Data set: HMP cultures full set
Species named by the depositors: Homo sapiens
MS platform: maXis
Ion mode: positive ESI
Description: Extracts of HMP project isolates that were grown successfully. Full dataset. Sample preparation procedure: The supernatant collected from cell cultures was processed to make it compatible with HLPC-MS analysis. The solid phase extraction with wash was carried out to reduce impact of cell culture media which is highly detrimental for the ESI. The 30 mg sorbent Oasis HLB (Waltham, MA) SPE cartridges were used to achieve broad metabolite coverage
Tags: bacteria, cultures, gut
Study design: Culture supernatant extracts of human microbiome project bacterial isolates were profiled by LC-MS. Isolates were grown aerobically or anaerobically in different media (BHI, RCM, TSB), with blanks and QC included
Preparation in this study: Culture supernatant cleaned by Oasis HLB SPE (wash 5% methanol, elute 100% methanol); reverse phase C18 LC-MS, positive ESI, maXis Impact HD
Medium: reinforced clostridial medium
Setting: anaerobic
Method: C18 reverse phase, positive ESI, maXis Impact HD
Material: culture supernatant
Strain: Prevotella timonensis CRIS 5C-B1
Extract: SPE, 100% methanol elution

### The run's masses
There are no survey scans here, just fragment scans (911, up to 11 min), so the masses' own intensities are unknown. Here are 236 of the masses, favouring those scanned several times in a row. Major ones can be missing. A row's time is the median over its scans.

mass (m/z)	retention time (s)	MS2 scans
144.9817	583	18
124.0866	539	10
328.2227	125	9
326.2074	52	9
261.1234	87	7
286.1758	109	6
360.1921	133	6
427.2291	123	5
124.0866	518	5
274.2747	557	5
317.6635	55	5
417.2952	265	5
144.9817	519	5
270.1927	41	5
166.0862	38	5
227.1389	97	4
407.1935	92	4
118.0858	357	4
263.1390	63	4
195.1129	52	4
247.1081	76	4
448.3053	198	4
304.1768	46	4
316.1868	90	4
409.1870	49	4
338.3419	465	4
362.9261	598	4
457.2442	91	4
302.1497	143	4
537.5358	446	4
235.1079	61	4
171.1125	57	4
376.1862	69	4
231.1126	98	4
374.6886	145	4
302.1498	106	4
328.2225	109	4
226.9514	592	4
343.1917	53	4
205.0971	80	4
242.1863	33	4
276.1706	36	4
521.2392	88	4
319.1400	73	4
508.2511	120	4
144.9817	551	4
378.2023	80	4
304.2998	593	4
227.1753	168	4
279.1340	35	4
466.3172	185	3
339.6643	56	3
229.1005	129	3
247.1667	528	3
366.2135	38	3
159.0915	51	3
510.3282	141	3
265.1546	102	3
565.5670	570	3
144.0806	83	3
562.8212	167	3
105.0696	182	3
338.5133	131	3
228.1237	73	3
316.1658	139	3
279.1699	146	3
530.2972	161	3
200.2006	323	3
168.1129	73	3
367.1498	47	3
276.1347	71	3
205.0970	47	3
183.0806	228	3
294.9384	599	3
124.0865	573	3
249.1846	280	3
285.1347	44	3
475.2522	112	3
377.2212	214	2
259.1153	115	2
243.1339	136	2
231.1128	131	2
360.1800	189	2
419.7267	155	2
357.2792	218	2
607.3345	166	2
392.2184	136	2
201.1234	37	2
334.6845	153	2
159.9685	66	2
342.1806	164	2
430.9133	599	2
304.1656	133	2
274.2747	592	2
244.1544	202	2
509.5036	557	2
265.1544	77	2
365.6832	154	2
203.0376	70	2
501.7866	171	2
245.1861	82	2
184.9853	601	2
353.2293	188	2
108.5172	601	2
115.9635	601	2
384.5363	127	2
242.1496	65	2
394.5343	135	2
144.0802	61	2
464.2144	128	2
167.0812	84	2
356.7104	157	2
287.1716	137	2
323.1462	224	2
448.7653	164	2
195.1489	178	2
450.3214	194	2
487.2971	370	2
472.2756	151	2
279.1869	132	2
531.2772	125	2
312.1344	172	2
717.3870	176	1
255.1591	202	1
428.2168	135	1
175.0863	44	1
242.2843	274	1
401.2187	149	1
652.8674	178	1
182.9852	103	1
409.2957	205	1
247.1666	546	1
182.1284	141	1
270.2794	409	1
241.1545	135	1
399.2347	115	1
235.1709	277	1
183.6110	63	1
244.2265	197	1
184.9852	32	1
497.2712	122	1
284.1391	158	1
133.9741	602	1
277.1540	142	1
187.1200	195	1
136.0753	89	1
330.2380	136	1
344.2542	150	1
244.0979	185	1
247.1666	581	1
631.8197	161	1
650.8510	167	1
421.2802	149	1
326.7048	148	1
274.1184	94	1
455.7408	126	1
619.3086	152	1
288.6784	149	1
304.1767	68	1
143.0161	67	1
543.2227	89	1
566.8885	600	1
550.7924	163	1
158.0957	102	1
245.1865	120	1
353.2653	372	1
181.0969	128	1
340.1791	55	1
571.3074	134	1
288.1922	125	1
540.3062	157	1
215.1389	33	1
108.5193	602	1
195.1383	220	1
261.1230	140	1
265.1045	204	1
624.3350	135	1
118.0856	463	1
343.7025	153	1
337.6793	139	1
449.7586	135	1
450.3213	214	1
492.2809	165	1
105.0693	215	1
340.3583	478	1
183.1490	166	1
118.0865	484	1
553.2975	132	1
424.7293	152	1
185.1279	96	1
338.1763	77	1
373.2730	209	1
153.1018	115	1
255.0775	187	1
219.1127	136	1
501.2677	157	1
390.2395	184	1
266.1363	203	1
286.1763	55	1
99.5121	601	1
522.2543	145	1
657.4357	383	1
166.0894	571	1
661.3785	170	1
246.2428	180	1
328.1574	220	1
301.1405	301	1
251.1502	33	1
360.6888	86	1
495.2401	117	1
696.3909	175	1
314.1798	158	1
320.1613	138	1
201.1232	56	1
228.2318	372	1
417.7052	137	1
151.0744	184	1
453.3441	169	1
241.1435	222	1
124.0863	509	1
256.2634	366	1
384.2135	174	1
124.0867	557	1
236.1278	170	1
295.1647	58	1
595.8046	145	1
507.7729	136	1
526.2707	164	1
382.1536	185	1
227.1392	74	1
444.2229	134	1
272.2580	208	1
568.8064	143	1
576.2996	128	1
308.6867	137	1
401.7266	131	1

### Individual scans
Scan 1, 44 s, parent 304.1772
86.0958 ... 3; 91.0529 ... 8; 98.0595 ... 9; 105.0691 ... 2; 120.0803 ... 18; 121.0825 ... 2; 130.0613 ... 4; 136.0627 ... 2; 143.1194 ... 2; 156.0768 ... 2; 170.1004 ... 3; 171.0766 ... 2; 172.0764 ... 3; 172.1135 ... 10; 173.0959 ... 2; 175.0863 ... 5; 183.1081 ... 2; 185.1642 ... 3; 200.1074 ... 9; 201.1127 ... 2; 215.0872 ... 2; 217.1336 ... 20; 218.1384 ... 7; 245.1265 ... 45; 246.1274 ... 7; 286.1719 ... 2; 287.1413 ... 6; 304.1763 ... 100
[M+H]+ of C15H21N5O2; probably N=C(N)NCCCC1NC(=O)C(Cc2ccccc2)NC1=O or a near isomer.
Annotated peaks: 304.1763 = C15H22N5O2+ precursor; 217.1336 = C13H17N2O+ loss of C2H5N3O; 200.1074 = C13H14NO+; 175.0863 = C10H11N2O+; 173.0959 = C12H13O+; 172.0764 = C11H10NO+; 156.0768 = C6H10N3O2+; 130.0613 = C4H8N3O2+; 105.0691 = C8H9+; 98.0595 = C5H8NO+; 91.0529 = C7H7+; 86.0958 = C5H12N+

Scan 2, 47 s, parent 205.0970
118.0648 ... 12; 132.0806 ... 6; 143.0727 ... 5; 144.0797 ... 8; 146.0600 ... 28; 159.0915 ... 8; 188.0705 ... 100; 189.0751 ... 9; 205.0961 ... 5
C11H12N2O2, seen as [M+H]+. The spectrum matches Tryptophan, NC(Cc1c[nH]c2ccccc12)C(=O)O (MSI level 2). The isomer O=C(O)CNCc1c[nH]c2ccccc12 fits about as well.
Annotated peaks: 205.0961 = C11H13N2O2+ precursor; 188.0705 = C11H10NO2+ loss of NH3; 159.0915 = C10H11N2+ loss of CH2O2; 146.0600 = C9H8NO+ loss of C2H5NO; 144.0797 = C10H10N+ loss of CH3NO2; 132.0806 = C9H10N+ loss of C2H3NO2; 118.0648 = C8H8N+ loss of C3H5NO2

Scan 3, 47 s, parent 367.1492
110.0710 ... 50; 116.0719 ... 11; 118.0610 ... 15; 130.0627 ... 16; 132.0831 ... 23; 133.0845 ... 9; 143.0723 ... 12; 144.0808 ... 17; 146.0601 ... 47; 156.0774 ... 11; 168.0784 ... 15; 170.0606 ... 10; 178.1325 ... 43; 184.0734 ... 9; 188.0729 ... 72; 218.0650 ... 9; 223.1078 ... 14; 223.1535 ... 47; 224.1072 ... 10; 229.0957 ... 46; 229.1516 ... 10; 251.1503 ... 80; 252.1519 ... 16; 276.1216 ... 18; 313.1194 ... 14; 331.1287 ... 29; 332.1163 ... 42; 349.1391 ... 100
Tentatively 1-beta-D-Glucopyranosyl-L-tryptophan, NC(Cc1cn(C2OC(CO)C(O)C(O)C2O)c2ccccc12)C(=O)O or a related isomer (C17H22N2O7, [M+H]+).
Annotated peaks: 349.1391 = C17H21N2O6+ loss of H2O; 331.1287 = C17H19N2O5+ loss of 2 H2O; 313.1194 = C17H17N2O4+ loss of 3 H2O; 276.1216 = C15H18NO4+ loss of C2H5NO3; 229.0957 = C13H13N2O2+; 224.1072 = C15H14NO+; 223.1078 = C11H15N2O3+; 218.0650 = C8H12NO6+; 170.0606 = C11H8NO+; 168.0784 = C9H12O3+•; 146.0601 = C9H8NO+; 144.0808 = C10H10N+; 143.0723 = C10H9N+•
Structure candidates for C17H22N2O7 [M+H]+, most likely first: 1-beta-D-Glucopyranosyl-L-tryptophan, NC(Cc1cn(C2OC(CO)C(O)C(O)C2O)c2ccccc12)C(=O)O (0.17); Tryptophan 2-C-mannoside, NC(Cc1c(C2OC(CO)C(O)C(O)C2O)[nH]c2ccccc12)C(=O)O (0.04); none of these (0.79)

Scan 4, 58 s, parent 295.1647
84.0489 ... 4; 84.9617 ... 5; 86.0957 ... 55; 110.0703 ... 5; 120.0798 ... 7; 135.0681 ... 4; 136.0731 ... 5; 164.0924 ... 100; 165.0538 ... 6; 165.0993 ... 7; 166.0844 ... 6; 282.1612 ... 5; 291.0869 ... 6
Tentatively H-Leu-Tyr-OH, CC(C)CC(N)C(=O)NC(Cc1ccc(O)cc1)C(=O)O or a related isomer (C15H22N2O4, [M+H]+). Likely class: Carboxylic acids and derivatives.
Annotated peaks: 165.0538 = C9H9O3+; 164.0924 = C6H14NO4+; 86.0957 = C5H12N+
Structure candidates for C15H22N2O4 [M+H]+, most likely first: H-Leu-Tyr-OH, CC(C)CC(N)C(=O)NC(Cc1ccc(O)cc1)C(=O)O (0.14); Ile-Tyr, CCC(C)C(N)C(=O)NC(Cc1ccc(O)cc1)C(=O)O (0.08); 2-(6-aminohexanoylamino)-3-(4-hydroxyphenyl)propanoic acid, NCCCCCC(=O)NC(Cc1ccc(O)cc1)C(=O)O (0.04); none of these (0.74)

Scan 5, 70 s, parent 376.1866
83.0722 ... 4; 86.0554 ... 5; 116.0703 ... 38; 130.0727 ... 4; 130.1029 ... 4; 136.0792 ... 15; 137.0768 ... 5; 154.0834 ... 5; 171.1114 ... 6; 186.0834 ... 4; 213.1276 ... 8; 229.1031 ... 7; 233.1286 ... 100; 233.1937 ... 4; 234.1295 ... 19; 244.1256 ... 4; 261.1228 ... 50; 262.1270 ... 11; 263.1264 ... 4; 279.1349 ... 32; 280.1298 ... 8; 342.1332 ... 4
[M+H]+ of C19H25N3O5; probably Pro-Tyr-Pro, O=C(NC(Cc1ccc(O)cc1)C(=O)N1CCCC1C(=O)O)C1CCCN1 or a near isomer.
Annotated peaks: 280.1298 = C13H18N3O4+ loss of C6H8O; 279.1349 = C14H19N2O4+ loss of C5H7NO; 261.1228 = C14H17N2O3+; 233.1286 = C13H17N2O2+; 213.1276 = C15H17O+; 171.1114 = C8H15N2O2+; 116.0703 = C5H10NO2+

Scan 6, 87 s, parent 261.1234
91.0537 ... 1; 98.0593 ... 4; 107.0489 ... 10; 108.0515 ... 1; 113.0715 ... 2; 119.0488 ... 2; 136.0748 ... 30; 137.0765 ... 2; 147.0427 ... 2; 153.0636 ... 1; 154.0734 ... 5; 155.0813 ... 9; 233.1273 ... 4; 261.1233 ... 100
Level 3: C14H16N2O3 | [M+H]+ | cyclo(tyrosyl-prolyl) or isomer | O=C1C(Cc2ccc(O)cc2)N=C(O)C2CCCN12.
Annotated peaks: 261.1233 = C14H17N2O3+ precursor; 233.1273 = C13H17N2O2+ loss of CO; 155.0813 = C7H11N2O2+; 154.0734 = C7H10N2O2+•; 147.0427 = C9H7O2+; 136.0748 = C8H10NO+; 119.0488 = C8H7O+; 113.0715 = C5H9N2O+; 107.0489 = C7H7O+; 98.0593 = C5H8NO+; 91.0537 = C7H7+

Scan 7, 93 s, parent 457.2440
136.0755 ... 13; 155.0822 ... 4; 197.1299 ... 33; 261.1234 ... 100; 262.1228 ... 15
Tentatively Mabetailiamide, CC(C)C1NC(=O)C2CCCN2C(=O)C(Cc2ccc(O)cc2)NC(=O)C2CCCN2C1=O or a related isomer (C24H32N4O5, [M+H]+). Likely class: Carboxylic acids and derivatives.
Annotated peaks: 262.1228 = C18H16NO+; 261.1234 = C14H17N2O3+; 155.0822 = C7H11N2O2+; 136.0755 = C8H10NO+

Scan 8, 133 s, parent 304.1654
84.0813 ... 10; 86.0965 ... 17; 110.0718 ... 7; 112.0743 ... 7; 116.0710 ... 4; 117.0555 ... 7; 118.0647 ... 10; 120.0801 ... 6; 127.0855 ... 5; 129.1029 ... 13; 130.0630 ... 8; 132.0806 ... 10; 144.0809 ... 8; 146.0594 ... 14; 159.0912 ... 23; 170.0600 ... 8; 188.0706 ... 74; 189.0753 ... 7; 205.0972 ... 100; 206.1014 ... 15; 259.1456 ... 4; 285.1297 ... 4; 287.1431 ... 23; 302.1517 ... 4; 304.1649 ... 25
Tentatively tryptophylvaline, CC(C)C(NC(=O)C(N)Cc1c[nH]c2ccccc12)C(=O)O or a related isomer (C16H21N3O3, [M+H]+).
Annotated peaks: 304.1649 = C16H22N3O3+ precursor; 259.1456 = C15H19N2O2+ loss of CH3NO; 205.0972 = C11H13N2O2+ loss of C5H9NO; 188.0706 = C11H10NO2+; 170.0600 = C11H8NO+; 159.0912 = C10H11N2+; 146.0594 = C9H8NO+; 144.0809 = C10H10N+; 132.0806 = C9H10N+; 129.1029 = C6H13N2O+; 127.0855 = C6H11N2O+; 118.0647 = C8H8N+; 117.0555 = C5H9O3+; 116.0710 = C5H10NO2+; 112.0743 = C6H10NO+; 110.0718 = C5H8N3+; 86.0965 = C5H12N+; 84.0813 = C5H10N+

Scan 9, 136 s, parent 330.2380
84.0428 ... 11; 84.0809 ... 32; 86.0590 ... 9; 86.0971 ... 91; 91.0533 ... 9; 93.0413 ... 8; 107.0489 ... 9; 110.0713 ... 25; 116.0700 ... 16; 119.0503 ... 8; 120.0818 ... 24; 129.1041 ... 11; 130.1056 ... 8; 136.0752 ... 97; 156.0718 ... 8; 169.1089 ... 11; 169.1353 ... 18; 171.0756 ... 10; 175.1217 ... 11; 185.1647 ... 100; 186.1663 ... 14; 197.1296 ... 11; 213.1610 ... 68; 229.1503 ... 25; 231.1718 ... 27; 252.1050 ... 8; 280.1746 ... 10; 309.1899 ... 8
Tentatively Ile-Val-Val, CCC(C)C(N)C(=O)NC(C(=O)NC(C(=O)O)C(C)C)C(C)C or a related isomer (C16H31N3O4, [M+H]+).
Annotated peaks: 231.1718 = C14H21N3+•; 185.1647 = C10H21N2O+; 175.1217 = C11H15N2+; 171.0756 = C7H11N2O3+; 136.0752 = C8H10NO+; 116.0700 = C5H10NO2+; 110.0713 = C5H8N3+; 107.0489 = C7H7O+; 91.0533 = C7H7+; 86.0971 = C5H12N+; 86.0590 = C4H8NO+; 84.0809 = C5H10N+
Structure candidates for C16H31N3O4 [M+H]+, most likely first: Ile-Val-Val, CCC(C)C(N)C(=O)NC(C(=O)NC(C(=O)O)C(C)C)C(C)C (0.16); Leu-Val-Val, CC(C)CC(N)C(=O)NC(C(=O)NC(C(=O)O)C(C)C)C(C)C (0.09); Val-Leu-Val, CC(C)CC(NC(=O)C(N)C(C)C)C(=O)NC(C(=O)O)C(C)C (0.03); none of these (0.72)

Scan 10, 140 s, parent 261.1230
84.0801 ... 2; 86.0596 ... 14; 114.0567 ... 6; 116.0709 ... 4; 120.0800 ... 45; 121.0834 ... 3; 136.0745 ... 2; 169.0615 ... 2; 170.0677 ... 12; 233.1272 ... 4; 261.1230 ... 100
Formula C14H16N2O3, ion [M+H]+. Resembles cyclo(Phe-4-Hyp) (O=C1NC(Cc2ccccc2)C(=O)N2CC(O)CC12) but not peak for peak; possibly an isomer.
Annotated peaks: 261.1230 = C14H17N2O3+ precursor; 233.1272 = C13H17N2O2+ loss of CO; 170.0677 = C7H10N2O3+•

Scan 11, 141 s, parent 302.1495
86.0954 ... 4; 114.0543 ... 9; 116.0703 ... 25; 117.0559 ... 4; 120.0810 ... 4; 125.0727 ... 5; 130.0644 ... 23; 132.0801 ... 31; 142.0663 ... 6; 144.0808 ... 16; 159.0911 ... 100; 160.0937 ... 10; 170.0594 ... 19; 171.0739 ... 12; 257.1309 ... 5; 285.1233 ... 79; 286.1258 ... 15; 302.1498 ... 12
[M+H]+ of C16H19N3O3. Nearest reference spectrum trp-pro, NC(Cc1c[nH]c2ccccc12)C(=O)N1CCCC1C(=O)O; the fit is partial, so an isomer is as likely.
Annotated peaks: 302.1498 = C16H20N3O3+ precursor; 285.1233 = C16H17N2O3+ loss of NH3; 170.0594 = C11H8NO+; 159.0911 = C10H11N2+; 144.0808 = C10H10N+; 132.0801 = C9H10N+

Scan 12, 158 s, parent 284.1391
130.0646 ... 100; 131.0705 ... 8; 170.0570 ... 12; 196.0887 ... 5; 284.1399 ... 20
cyclo(L-Trp-L-Pro), O=C1NC(Cc2c[nH]c3ccccc23)C(=O)N2CCCC12 or a close isomer (C16H17N3O2, [M+H]+). A better scan would help confirm this.
Annotated peaks: 284.1399 = C16H18N3O2+ precursor; 130.0646 = C9H8N+

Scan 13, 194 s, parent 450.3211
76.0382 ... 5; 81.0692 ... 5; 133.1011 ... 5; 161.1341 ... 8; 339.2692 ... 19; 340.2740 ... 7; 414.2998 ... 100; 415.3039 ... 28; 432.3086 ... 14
C26H43NO5, [M+H]+: Glycoursodeoxycholic acid or an isomer (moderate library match). CC(CCC(=O)NCC(=O)O)C1CCC2C3C(O)CC4CC(O)CCC4(C)C3CCC12C The isomer Glycohyodeoxycholic acid (CC(CCC(=O)NCC(=O)O)C1CCC2C3CC(O)C4CC(O)CCC4(C)C3CCC12C) fits about as well.
Annotated peaks: 432.3086 = C26H42NO4+ loss of H2O; 414.2998 = C26H40NO3+ loss of 2 H2O; 339.2692 = C24H35O+; 76.0382 = C2H6NO2+

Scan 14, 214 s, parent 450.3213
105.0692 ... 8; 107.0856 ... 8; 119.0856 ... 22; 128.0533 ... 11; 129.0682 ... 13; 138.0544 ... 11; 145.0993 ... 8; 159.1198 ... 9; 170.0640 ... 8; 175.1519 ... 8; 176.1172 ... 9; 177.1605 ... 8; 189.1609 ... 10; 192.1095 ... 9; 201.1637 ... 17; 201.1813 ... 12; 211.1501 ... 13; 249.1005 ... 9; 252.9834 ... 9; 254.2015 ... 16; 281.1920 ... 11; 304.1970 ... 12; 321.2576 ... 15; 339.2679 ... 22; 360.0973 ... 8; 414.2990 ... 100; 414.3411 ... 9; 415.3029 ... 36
Tentatively glycodeoxycholic acid, CC(CCC(=O)NCC(=O)O)C1CCC2C3CCC4CC(O)CCC4(C)C3CC(O)C12C (C26H43NO5, [M+H]+).
Annotated peaks: 414.2990 = C26H40NO3+ loss of 2 H2O; 339.2679 = C24H35O+; 321.2576 = C24H33+; 254.2015 = C19H26+•; 201.1637 = C15H21+; 138.0544 = C7H8NO2+; 119.0856 = C9H11+; 107.0856 = C8H11+; 105.0692 = C8H9+
Structure candidates for C26H43NO5 [M+H]+, most likely first: glycodeoxycholic acid, CC(CCC(=O)NCC(=O)O)C1CCC2C3CCC4CC(O)CCC4(C)C3CC(O)C12C (0.57); none of these (0.43)

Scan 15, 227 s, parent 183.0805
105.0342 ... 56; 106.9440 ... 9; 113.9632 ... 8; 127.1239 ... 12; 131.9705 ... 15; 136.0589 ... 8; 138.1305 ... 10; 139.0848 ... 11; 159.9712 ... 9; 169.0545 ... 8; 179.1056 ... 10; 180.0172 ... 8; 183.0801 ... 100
Tentatively Benzophenone, O=C(c1ccccc1)c1ccccc1 or a related isomer (C13H10O, [M+H]+).

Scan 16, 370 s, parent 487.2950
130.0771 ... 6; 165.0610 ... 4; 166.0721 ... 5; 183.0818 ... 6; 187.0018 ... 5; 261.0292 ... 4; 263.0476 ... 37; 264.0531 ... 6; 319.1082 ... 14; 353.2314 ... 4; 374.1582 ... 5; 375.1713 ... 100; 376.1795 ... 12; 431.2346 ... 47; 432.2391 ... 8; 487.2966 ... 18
Tentatively CC(C)(C)c1cc2c(c(C(C)(C)C)c1)OP(=O)(O)Oc1c(cc(C(C)(C)C)cc1C(C)(C)C)C2 (C29H43O4P, [M+H]+).
Annotated peaks: 487.2966 = C29H44O4P+ precursor; 431.2346 = C25H36O4P+ loss of C4H8; 376.1795 = C21H29O4P+•; 375.1713 = C21H28O4P+; 319.1082 = C17H20O4P+; 261.0292 = C13H10O4P+
Structure candidates for C29H43O4P [M+H]+, most likely first: CC(C)(C)c1cc2c(c(C(C)(C)C)c1)OP(=O)(O)Oc1c(cc(C(C)(C)C)cc1C(C)(C)C)C2 (0.53); COP1(=O)Oc2c(cc(C(C)(C)C)cc2C(C)(C)C)-c2cc(C(C)(C)C)cc(C(C)(C)C)c2O1 (0.03); CC(C)(C)c1cc(C(C)(C)C)c2cc1Cc1cc(c(C(C)(C)C)cc1C(C)(C)C)OP(=O)(O)O2 (0.03); none of these (0.41)

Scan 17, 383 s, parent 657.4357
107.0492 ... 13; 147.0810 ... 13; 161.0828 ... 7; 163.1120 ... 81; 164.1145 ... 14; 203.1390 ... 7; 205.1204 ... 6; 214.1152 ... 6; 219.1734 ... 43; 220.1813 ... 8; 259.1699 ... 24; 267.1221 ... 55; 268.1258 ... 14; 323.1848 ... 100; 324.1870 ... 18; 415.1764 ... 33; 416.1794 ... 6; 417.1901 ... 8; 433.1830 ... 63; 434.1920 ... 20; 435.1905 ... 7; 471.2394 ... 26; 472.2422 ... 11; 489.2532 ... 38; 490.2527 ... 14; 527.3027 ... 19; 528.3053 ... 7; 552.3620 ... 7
Tentatively CC(C)(C)c1cc(CCC(=O)OCC(CO)(CO)COC(=O)CCc2cc(C(C)(C)C)c(O)c(C(C)(C)C)c2)cc(C(C)(C)C)c1O (C39H60O8, [M+H]+). Likely class: Benzene and substituted derivatives.
Annotated peaks: 527.3027 = C31H43O7+; 490.2527 = C27H38O8+•; 471.2394 = C27H35O7+; 434.1920 = C23H30O8+•; 433.1830 = C23H29O8+; 417.1901 = C23H29O7+; 415.1764 = C23H27O7+; 323.1848 = C18H27O5+; 267.1221 = C14H19O5+; 259.1699 = C17H23O2+; 219.1734 = C15H23O+; 205.1204 = C13H17O2+; 163.1120 = C11H15O+; 147.0810 = C10H11O+; 107.0492 = C7H7O+
Structure candidates for C39H60O8 [M+H]+, most likely first: CC(C)(C)c1cc(CCC(=O)OCC(CO)(CO)COC(=O)CCc2cc(C(C)(C)C)c(O)c(C(C)(C)C)c2)cc(C(C)(C)C)c1O (0.61); CC(C)(C)c1cc(CCC(=O)OCC(C)(COC(=O)CCc2cc(C(C)(C)C)c(O)c(C(C)(C)C)c2)C(O)O)cc(C(C)(C)C)c1O (0.07); none of these (0.32)

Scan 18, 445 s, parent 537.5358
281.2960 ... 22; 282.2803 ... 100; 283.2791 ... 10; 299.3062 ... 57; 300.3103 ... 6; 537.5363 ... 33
Tentatively N-[2-(hexadecanoylamino)ethyl]hexadecanamide, CCCCCCCCCCCCCCCC(=O)NCCNC(=O)CCCCCCCCCCCCCCC or a related isomer (C34H68N2O2, [M+H]+).
Annotated peaks: 537.5363 = C34H69N2O2+ precursor; 299.3062 = C18H39N2O+; 282.2803 = C18H36NO+; 281.2960 = C18H37N2+

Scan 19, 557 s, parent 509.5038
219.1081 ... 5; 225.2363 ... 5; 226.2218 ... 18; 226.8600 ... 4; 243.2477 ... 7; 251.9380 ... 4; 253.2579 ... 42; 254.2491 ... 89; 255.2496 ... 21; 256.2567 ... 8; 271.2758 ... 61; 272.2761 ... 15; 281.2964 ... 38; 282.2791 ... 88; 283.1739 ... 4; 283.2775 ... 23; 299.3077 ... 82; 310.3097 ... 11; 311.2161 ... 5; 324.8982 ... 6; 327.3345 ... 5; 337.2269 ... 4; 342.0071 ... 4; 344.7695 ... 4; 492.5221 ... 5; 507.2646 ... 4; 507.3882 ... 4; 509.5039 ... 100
Tentatively N-[2-(tetradecanoylamino)ethyl]hexadecanamide, CCCCCCCCCCCCCCCC(=O)NCCNC(=O)CCCCCCCCCCCCC or a related isomer (C32H64N2O2, [M+H]+). A better scan would help confirm this.
Annotated peaks: 509.5039 = C32H65N2O2+ precursor; 327.3345 = C20H43N2O+; 310.3097 = C20H40NO+; 282.2791 = C18H36NO+; 281.2964 = C18H37N2+; 271.2758 = C16H35N2O+; 254.2491 = C16H32NO+

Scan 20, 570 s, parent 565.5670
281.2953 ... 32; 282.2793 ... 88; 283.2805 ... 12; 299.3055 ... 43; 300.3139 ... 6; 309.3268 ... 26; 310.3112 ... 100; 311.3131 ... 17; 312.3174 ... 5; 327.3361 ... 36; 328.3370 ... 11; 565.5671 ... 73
[M+H]+ of C36H72N2O2; probably N-[2-(hexadecanoylamino)ethyl]octadecanamide, CCCCCCCCCCCCCCCCCC(=O)NCCNC(=O)CCCCCCCCCCCCCCC or a near isomer.
Annotated peaks: 565.5671 = C36H73N2O2+ precursor; 327.3361 = C20H43N2O+; 310.3112 = C20H40NO+; 309.3268 = C20H41N2+; 299.3055 = C18H39N2O+; 282.2793 = C18H36NO+; 281.2953 = C18H37N2+

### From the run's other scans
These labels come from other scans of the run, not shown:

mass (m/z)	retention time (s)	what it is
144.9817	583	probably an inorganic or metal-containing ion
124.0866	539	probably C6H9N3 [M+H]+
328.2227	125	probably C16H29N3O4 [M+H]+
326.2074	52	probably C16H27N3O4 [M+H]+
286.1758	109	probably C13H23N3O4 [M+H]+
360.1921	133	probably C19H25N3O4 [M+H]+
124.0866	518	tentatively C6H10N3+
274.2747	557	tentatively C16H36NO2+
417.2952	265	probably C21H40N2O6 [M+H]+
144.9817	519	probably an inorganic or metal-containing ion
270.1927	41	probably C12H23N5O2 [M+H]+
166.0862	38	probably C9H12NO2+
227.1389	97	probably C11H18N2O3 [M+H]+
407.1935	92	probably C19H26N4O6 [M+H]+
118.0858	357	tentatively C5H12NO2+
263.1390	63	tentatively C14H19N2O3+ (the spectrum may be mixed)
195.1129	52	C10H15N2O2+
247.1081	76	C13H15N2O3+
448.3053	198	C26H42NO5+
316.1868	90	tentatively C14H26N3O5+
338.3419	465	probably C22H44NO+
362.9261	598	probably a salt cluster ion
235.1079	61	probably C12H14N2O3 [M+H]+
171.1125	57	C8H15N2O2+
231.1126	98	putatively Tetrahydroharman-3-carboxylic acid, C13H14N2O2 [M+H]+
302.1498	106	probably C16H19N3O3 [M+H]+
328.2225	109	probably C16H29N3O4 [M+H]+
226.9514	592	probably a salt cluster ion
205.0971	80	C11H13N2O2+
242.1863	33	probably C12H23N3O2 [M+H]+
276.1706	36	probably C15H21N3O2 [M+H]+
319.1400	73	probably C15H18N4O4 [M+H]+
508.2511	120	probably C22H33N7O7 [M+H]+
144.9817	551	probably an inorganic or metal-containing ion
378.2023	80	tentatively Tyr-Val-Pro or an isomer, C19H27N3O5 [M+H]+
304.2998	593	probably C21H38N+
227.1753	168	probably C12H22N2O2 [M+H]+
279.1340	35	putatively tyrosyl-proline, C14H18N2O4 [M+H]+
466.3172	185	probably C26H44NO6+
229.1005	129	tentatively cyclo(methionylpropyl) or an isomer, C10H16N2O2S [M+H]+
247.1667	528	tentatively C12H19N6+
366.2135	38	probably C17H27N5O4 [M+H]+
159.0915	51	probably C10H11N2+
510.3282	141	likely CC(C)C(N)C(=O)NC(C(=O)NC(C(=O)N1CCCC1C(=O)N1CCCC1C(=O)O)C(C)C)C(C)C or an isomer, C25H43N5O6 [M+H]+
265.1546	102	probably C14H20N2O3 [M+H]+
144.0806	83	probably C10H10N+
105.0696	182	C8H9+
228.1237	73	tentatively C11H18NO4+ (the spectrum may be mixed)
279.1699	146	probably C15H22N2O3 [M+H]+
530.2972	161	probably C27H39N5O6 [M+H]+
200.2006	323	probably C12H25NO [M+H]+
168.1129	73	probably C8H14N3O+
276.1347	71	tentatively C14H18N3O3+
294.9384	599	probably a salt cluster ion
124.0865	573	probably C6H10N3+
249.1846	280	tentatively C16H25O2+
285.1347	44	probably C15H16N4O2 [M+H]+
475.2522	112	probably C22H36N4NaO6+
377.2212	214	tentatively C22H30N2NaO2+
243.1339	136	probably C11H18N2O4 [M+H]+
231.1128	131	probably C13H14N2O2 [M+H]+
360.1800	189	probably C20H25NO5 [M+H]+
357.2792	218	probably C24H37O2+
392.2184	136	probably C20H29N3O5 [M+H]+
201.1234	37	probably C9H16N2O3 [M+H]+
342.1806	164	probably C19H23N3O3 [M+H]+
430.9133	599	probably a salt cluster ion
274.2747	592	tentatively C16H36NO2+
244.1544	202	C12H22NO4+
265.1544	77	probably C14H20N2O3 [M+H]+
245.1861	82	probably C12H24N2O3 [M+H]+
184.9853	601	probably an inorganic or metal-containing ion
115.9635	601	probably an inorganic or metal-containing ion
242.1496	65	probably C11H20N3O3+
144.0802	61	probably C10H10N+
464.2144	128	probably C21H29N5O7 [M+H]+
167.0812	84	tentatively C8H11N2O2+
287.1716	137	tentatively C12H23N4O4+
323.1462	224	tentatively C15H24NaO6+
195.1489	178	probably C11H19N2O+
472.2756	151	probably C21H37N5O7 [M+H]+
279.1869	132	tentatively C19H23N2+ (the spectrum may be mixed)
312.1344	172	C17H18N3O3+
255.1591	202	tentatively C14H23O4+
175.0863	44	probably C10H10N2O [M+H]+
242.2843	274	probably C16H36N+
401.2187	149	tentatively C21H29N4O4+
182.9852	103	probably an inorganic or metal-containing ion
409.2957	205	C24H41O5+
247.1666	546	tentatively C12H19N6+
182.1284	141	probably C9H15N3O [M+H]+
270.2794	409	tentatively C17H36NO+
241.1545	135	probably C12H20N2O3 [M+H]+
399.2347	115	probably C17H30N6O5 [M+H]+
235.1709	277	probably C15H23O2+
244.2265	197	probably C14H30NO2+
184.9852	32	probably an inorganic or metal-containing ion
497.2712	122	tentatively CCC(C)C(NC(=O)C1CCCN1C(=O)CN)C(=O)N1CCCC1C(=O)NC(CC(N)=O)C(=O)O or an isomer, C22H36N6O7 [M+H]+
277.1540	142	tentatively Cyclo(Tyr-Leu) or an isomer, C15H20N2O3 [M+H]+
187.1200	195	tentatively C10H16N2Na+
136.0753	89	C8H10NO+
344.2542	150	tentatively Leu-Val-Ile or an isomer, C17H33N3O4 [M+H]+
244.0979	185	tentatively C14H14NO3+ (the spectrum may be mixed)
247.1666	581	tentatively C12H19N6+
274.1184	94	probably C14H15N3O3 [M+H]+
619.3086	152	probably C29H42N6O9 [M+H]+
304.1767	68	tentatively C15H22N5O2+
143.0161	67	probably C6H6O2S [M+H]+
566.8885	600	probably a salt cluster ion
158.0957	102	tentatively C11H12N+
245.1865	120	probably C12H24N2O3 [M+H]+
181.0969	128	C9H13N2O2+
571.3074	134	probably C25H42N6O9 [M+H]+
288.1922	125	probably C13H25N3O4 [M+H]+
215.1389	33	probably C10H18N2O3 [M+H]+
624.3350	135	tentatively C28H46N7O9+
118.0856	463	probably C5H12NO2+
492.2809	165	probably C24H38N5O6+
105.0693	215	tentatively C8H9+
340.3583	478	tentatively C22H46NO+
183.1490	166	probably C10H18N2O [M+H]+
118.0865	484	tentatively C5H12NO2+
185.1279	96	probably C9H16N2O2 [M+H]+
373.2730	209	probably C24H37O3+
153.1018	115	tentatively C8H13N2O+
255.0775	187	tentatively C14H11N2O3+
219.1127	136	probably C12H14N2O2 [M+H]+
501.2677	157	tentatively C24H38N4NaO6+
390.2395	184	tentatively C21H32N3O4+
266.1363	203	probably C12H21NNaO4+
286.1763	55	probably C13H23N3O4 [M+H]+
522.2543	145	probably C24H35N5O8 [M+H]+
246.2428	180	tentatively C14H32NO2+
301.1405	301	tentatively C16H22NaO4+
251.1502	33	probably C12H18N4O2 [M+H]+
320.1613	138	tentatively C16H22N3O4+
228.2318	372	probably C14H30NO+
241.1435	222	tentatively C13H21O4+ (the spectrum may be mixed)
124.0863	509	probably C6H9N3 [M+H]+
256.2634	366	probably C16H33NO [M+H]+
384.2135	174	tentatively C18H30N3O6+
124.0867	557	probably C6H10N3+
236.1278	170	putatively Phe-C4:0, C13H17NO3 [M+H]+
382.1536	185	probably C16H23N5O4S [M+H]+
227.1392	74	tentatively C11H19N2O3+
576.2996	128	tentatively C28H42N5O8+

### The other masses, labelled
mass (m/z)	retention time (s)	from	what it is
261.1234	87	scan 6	tentatively cyclo(tyrosyl-prolyl) or an isomer, C14H16N2O3 [M+H]+
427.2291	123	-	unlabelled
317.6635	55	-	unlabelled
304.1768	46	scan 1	likely N=C(N)NCCCC1NC(=O)C(Cc2ccccc2)NC1=O or an isomer, C15H21N5O2 [M+H]+
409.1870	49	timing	probably [2M+H]+ of the molecule that gives 205.0970 (putatively Tryptophan or an isomer)
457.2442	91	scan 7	tentatively Mabetailiamide or an isomer, C24H32N4O5 [M+H]+
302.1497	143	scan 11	tentatively trp-pro or an isomer, C16H19N3O3 [M+H]+
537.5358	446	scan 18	tentatively N-[2-(hexadecanoylamino)ethyl]hexadecanamide or an isomer, C34H68N2O2 [M+H]+, usually a lab contaminant
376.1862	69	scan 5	likely Pro-Tyr-Pro or an isomer, C19H25N3O5 [M+H]+
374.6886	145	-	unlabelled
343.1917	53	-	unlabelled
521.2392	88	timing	probably [2M+H]+ of the molecule that gives 261.1234 (tentatively cyclo(tyrosyl-prolyl) or an isomer)
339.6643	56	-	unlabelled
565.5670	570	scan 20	likely N-[2-(hexadecanoylamino)ethyl]octadecanamide or an isomer, C36H72N2O2 [M+H]+, usually a lab contaminant
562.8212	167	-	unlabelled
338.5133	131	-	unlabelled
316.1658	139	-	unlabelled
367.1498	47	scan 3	tentatively 1-beta-D-Glucopyranosyl-L-tryptophan or an isomer, C17H22N2O7 [M+H]+
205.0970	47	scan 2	putatively Tryptophan or an isomer, C11H12N2O2 [M+H]+
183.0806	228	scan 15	tentatively Benzophenone or an isomer, C13H10O [M+H]+, usually a lab contaminant
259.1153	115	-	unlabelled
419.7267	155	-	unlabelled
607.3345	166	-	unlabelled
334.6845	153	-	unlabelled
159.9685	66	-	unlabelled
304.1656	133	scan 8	tentatively tryptophylvaline or an isomer, C16H21N3O3 [M+H]+
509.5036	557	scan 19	tentatively N-[2-(tetradecanoylamino)ethyl]hexadecanamide or an isomer, C32H64N2O2 [M+H]+, usually a lab contaminant
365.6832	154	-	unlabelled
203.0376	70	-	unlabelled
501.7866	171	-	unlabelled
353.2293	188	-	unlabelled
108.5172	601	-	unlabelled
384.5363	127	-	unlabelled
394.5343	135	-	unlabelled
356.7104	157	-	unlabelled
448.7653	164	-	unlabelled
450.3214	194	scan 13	tentatively Glycoursodeoxycholic acid or an isomer, C26H43NO5 [M+H]+
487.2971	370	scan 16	tentatively CC(C)(C)c1cc2c(c(C(C)(C)C)c1)OP(=O)(O)Oc1c(cc(C(C)(C)C)cc1C(C)(C)C)C2, C29H43O4P [M+H]+, usually a lab contaminant
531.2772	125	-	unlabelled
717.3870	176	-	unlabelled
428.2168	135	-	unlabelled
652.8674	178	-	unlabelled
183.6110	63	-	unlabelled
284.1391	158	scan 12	likely cyclo(L-Trp-L-Pro) or an isomer, C16H17N3O2 [M+H]+
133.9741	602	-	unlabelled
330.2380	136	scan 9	tentatively Ile-Val-Val or an isomer, C16H31N3O4 [M+H]+
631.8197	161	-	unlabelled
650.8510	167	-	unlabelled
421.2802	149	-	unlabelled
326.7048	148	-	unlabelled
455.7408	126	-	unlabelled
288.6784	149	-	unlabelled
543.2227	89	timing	probably [2M+Na]+ of the molecule that gives 261.1234 (tentatively cyclo(tyrosyl-prolyl) or an isomer)
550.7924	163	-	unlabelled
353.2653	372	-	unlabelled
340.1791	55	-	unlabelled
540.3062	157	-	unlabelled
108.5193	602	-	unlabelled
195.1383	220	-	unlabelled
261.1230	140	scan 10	tentatively cyclo(Phe-4-Hyp) or an isomer, C14H16N2O3 [M+H]+
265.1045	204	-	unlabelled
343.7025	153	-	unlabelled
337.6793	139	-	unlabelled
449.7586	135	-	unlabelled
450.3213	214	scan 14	tentatively glycodeoxycholic acid, C26H43NO5 [M+H]+
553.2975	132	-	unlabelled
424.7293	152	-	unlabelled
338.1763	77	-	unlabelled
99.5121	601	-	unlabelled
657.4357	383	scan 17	tentatively CC(C)(C)c1cc(CCC(=O)OCC(CO)(CO)COC(=O)CCc2cc(C(C)(C)C)c(O)c(C(C)(C)C)c2)cc(C(C)(C)C)c1O, C39H60O8 [M+H]+, usually a lab contaminant
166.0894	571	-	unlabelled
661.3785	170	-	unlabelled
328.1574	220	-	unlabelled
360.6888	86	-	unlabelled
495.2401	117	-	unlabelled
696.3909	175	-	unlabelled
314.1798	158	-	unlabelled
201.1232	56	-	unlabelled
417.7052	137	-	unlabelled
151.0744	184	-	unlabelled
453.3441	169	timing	probably [2M+H]+ of the molecule that gives 227.1753 (C12H22N2O2)
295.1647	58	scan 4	tentatively H-Leu-Tyr-OH or an isomer, C15H22N2O4 [M+H]+
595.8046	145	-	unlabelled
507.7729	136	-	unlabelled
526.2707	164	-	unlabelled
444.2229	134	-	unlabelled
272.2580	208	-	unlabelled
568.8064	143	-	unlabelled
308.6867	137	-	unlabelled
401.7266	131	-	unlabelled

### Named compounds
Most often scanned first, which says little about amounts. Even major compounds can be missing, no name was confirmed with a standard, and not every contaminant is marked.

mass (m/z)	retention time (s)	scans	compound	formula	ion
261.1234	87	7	tentatively cyclo(tyrosyl-prolyl) or an isomer	C14H16N2O3	[M+H]+
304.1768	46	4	likely N=C(N)NCCCC1NC(=O)C(Cc2ccccc2)NC1=O or an isomer	C15H21N5O2	[M+H]+
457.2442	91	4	tentatively Mabetailiamide or an isomer	C24H32N4O5	[M+H]+
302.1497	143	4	tentatively trp-pro or an isomer	C16H19N3O3	[M+H]+
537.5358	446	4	tentatively N-[2-(hexadecanoylamino)ethyl]hexadecanamide or an isomer, usually a lab contaminant	C34H68N2O2	[M+H]+
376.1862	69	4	likely Pro-Tyr-Pro or an isomer	C19H25N3O5	[M+H]+
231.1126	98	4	putatively Tetrahydroharman-3-carboxylic acid	C13H14N2O2	[M+H]+
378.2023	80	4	tentatively Tyr-Val-Pro or an isomer	C19H27N3O5	[M+H]+
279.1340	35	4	putatively tyrosyl-proline	C14H18N2O4	[M+H]+
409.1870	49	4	putatively Tryptophan or an isomer	C11H12N2O2	probably [2M+H]+
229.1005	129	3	tentatively cyclo(methionylpropyl) or an isomer	C10H16N2O2S	[M+H]+
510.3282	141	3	likely CC(C)C(N)C(=O)NC(C(=O)NC(C(=O)N1CCCC1C(=O)N1CCCC1C(=O)O)C(C)C)C(C)C or an isomer	C25H43N5O6	[M+H]+
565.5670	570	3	likely N-[2-(hexadecanoylamino)ethyl]octadecanamide or an isomer, usually a lab contaminant	C36H72N2O2	[M+H]+
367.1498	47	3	tentatively 1-beta-D-Glucopyranosyl-L-tryptophan or an isomer	C17H22N2O7	[M+H]+
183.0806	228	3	tentatively Benzophenone or an isomer, usually a lab contaminant	C13H10O	[M+H]+
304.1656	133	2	tentatively tryptophylvaline or an isomer	C16H21N3O3	[M+H]+
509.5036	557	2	tentatively N-[2-(tetradecanoylamino)ethyl]hexadecanamide or an isomer, usually a lab contaminant	C32H64N2O2	[M+H]+
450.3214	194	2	tentatively Glycoursodeoxycholic acid or an isomer	C26H43NO5	[M+H]+
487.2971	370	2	tentatively CC(C)(C)c1cc2c(c(C(C)(C)C)c1)OP(=O)(O)Oc1c(cc(C(C)(C)C)cc1C(C)(C)C)C2, usually a lab contaminant	C29H43O4P	[M+H]+
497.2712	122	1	tentatively CCC(C)C(NC(=O)C1CCCN1C(=O)CN)C(=O)N1CCCC1C(=O)NC(CC(N)=O)C(=O)O or an isomer	C22H36N6O7	[M+H]+
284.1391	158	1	likely cyclo(L-Trp-L-Pro) or an isomer	C16H17N3O2	[M+H]+
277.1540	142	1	tentatively Cyclo(Tyr-Leu) or an isomer	C15H20N2O3	[M+H]+
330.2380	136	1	tentatively Ile-Val-Val or an isomer	C16H31N3O4	[M+H]+
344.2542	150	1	tentatively Leu-Val-Ile or an isomer	C17H33N3O4	[M+H]+
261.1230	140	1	tentatively cyclo(Phe-4-Hyp) or an isomer	C14H16N2O3	[M+H]+
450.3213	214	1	tentatively glycodeoxycholic acid	C26H43NO5	[M+H]+
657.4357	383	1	tentatively CC(C)(C)c1cc(CCC(=O)OCC(CO)(CO)COC(=O)CCc2cc(C(C)(C)C)c(O)c(C(C)(C)C)c2)cc(C(C)(C)C)c1O, usually a lab contaminant	C39H60O8	[M+H]+
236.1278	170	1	putatively Phe-C4:0	C13H17NO3	[M+H]+
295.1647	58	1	tentatively H-Leu-Tyr-OH or an isomer	C15H22N2O4	[M+H]+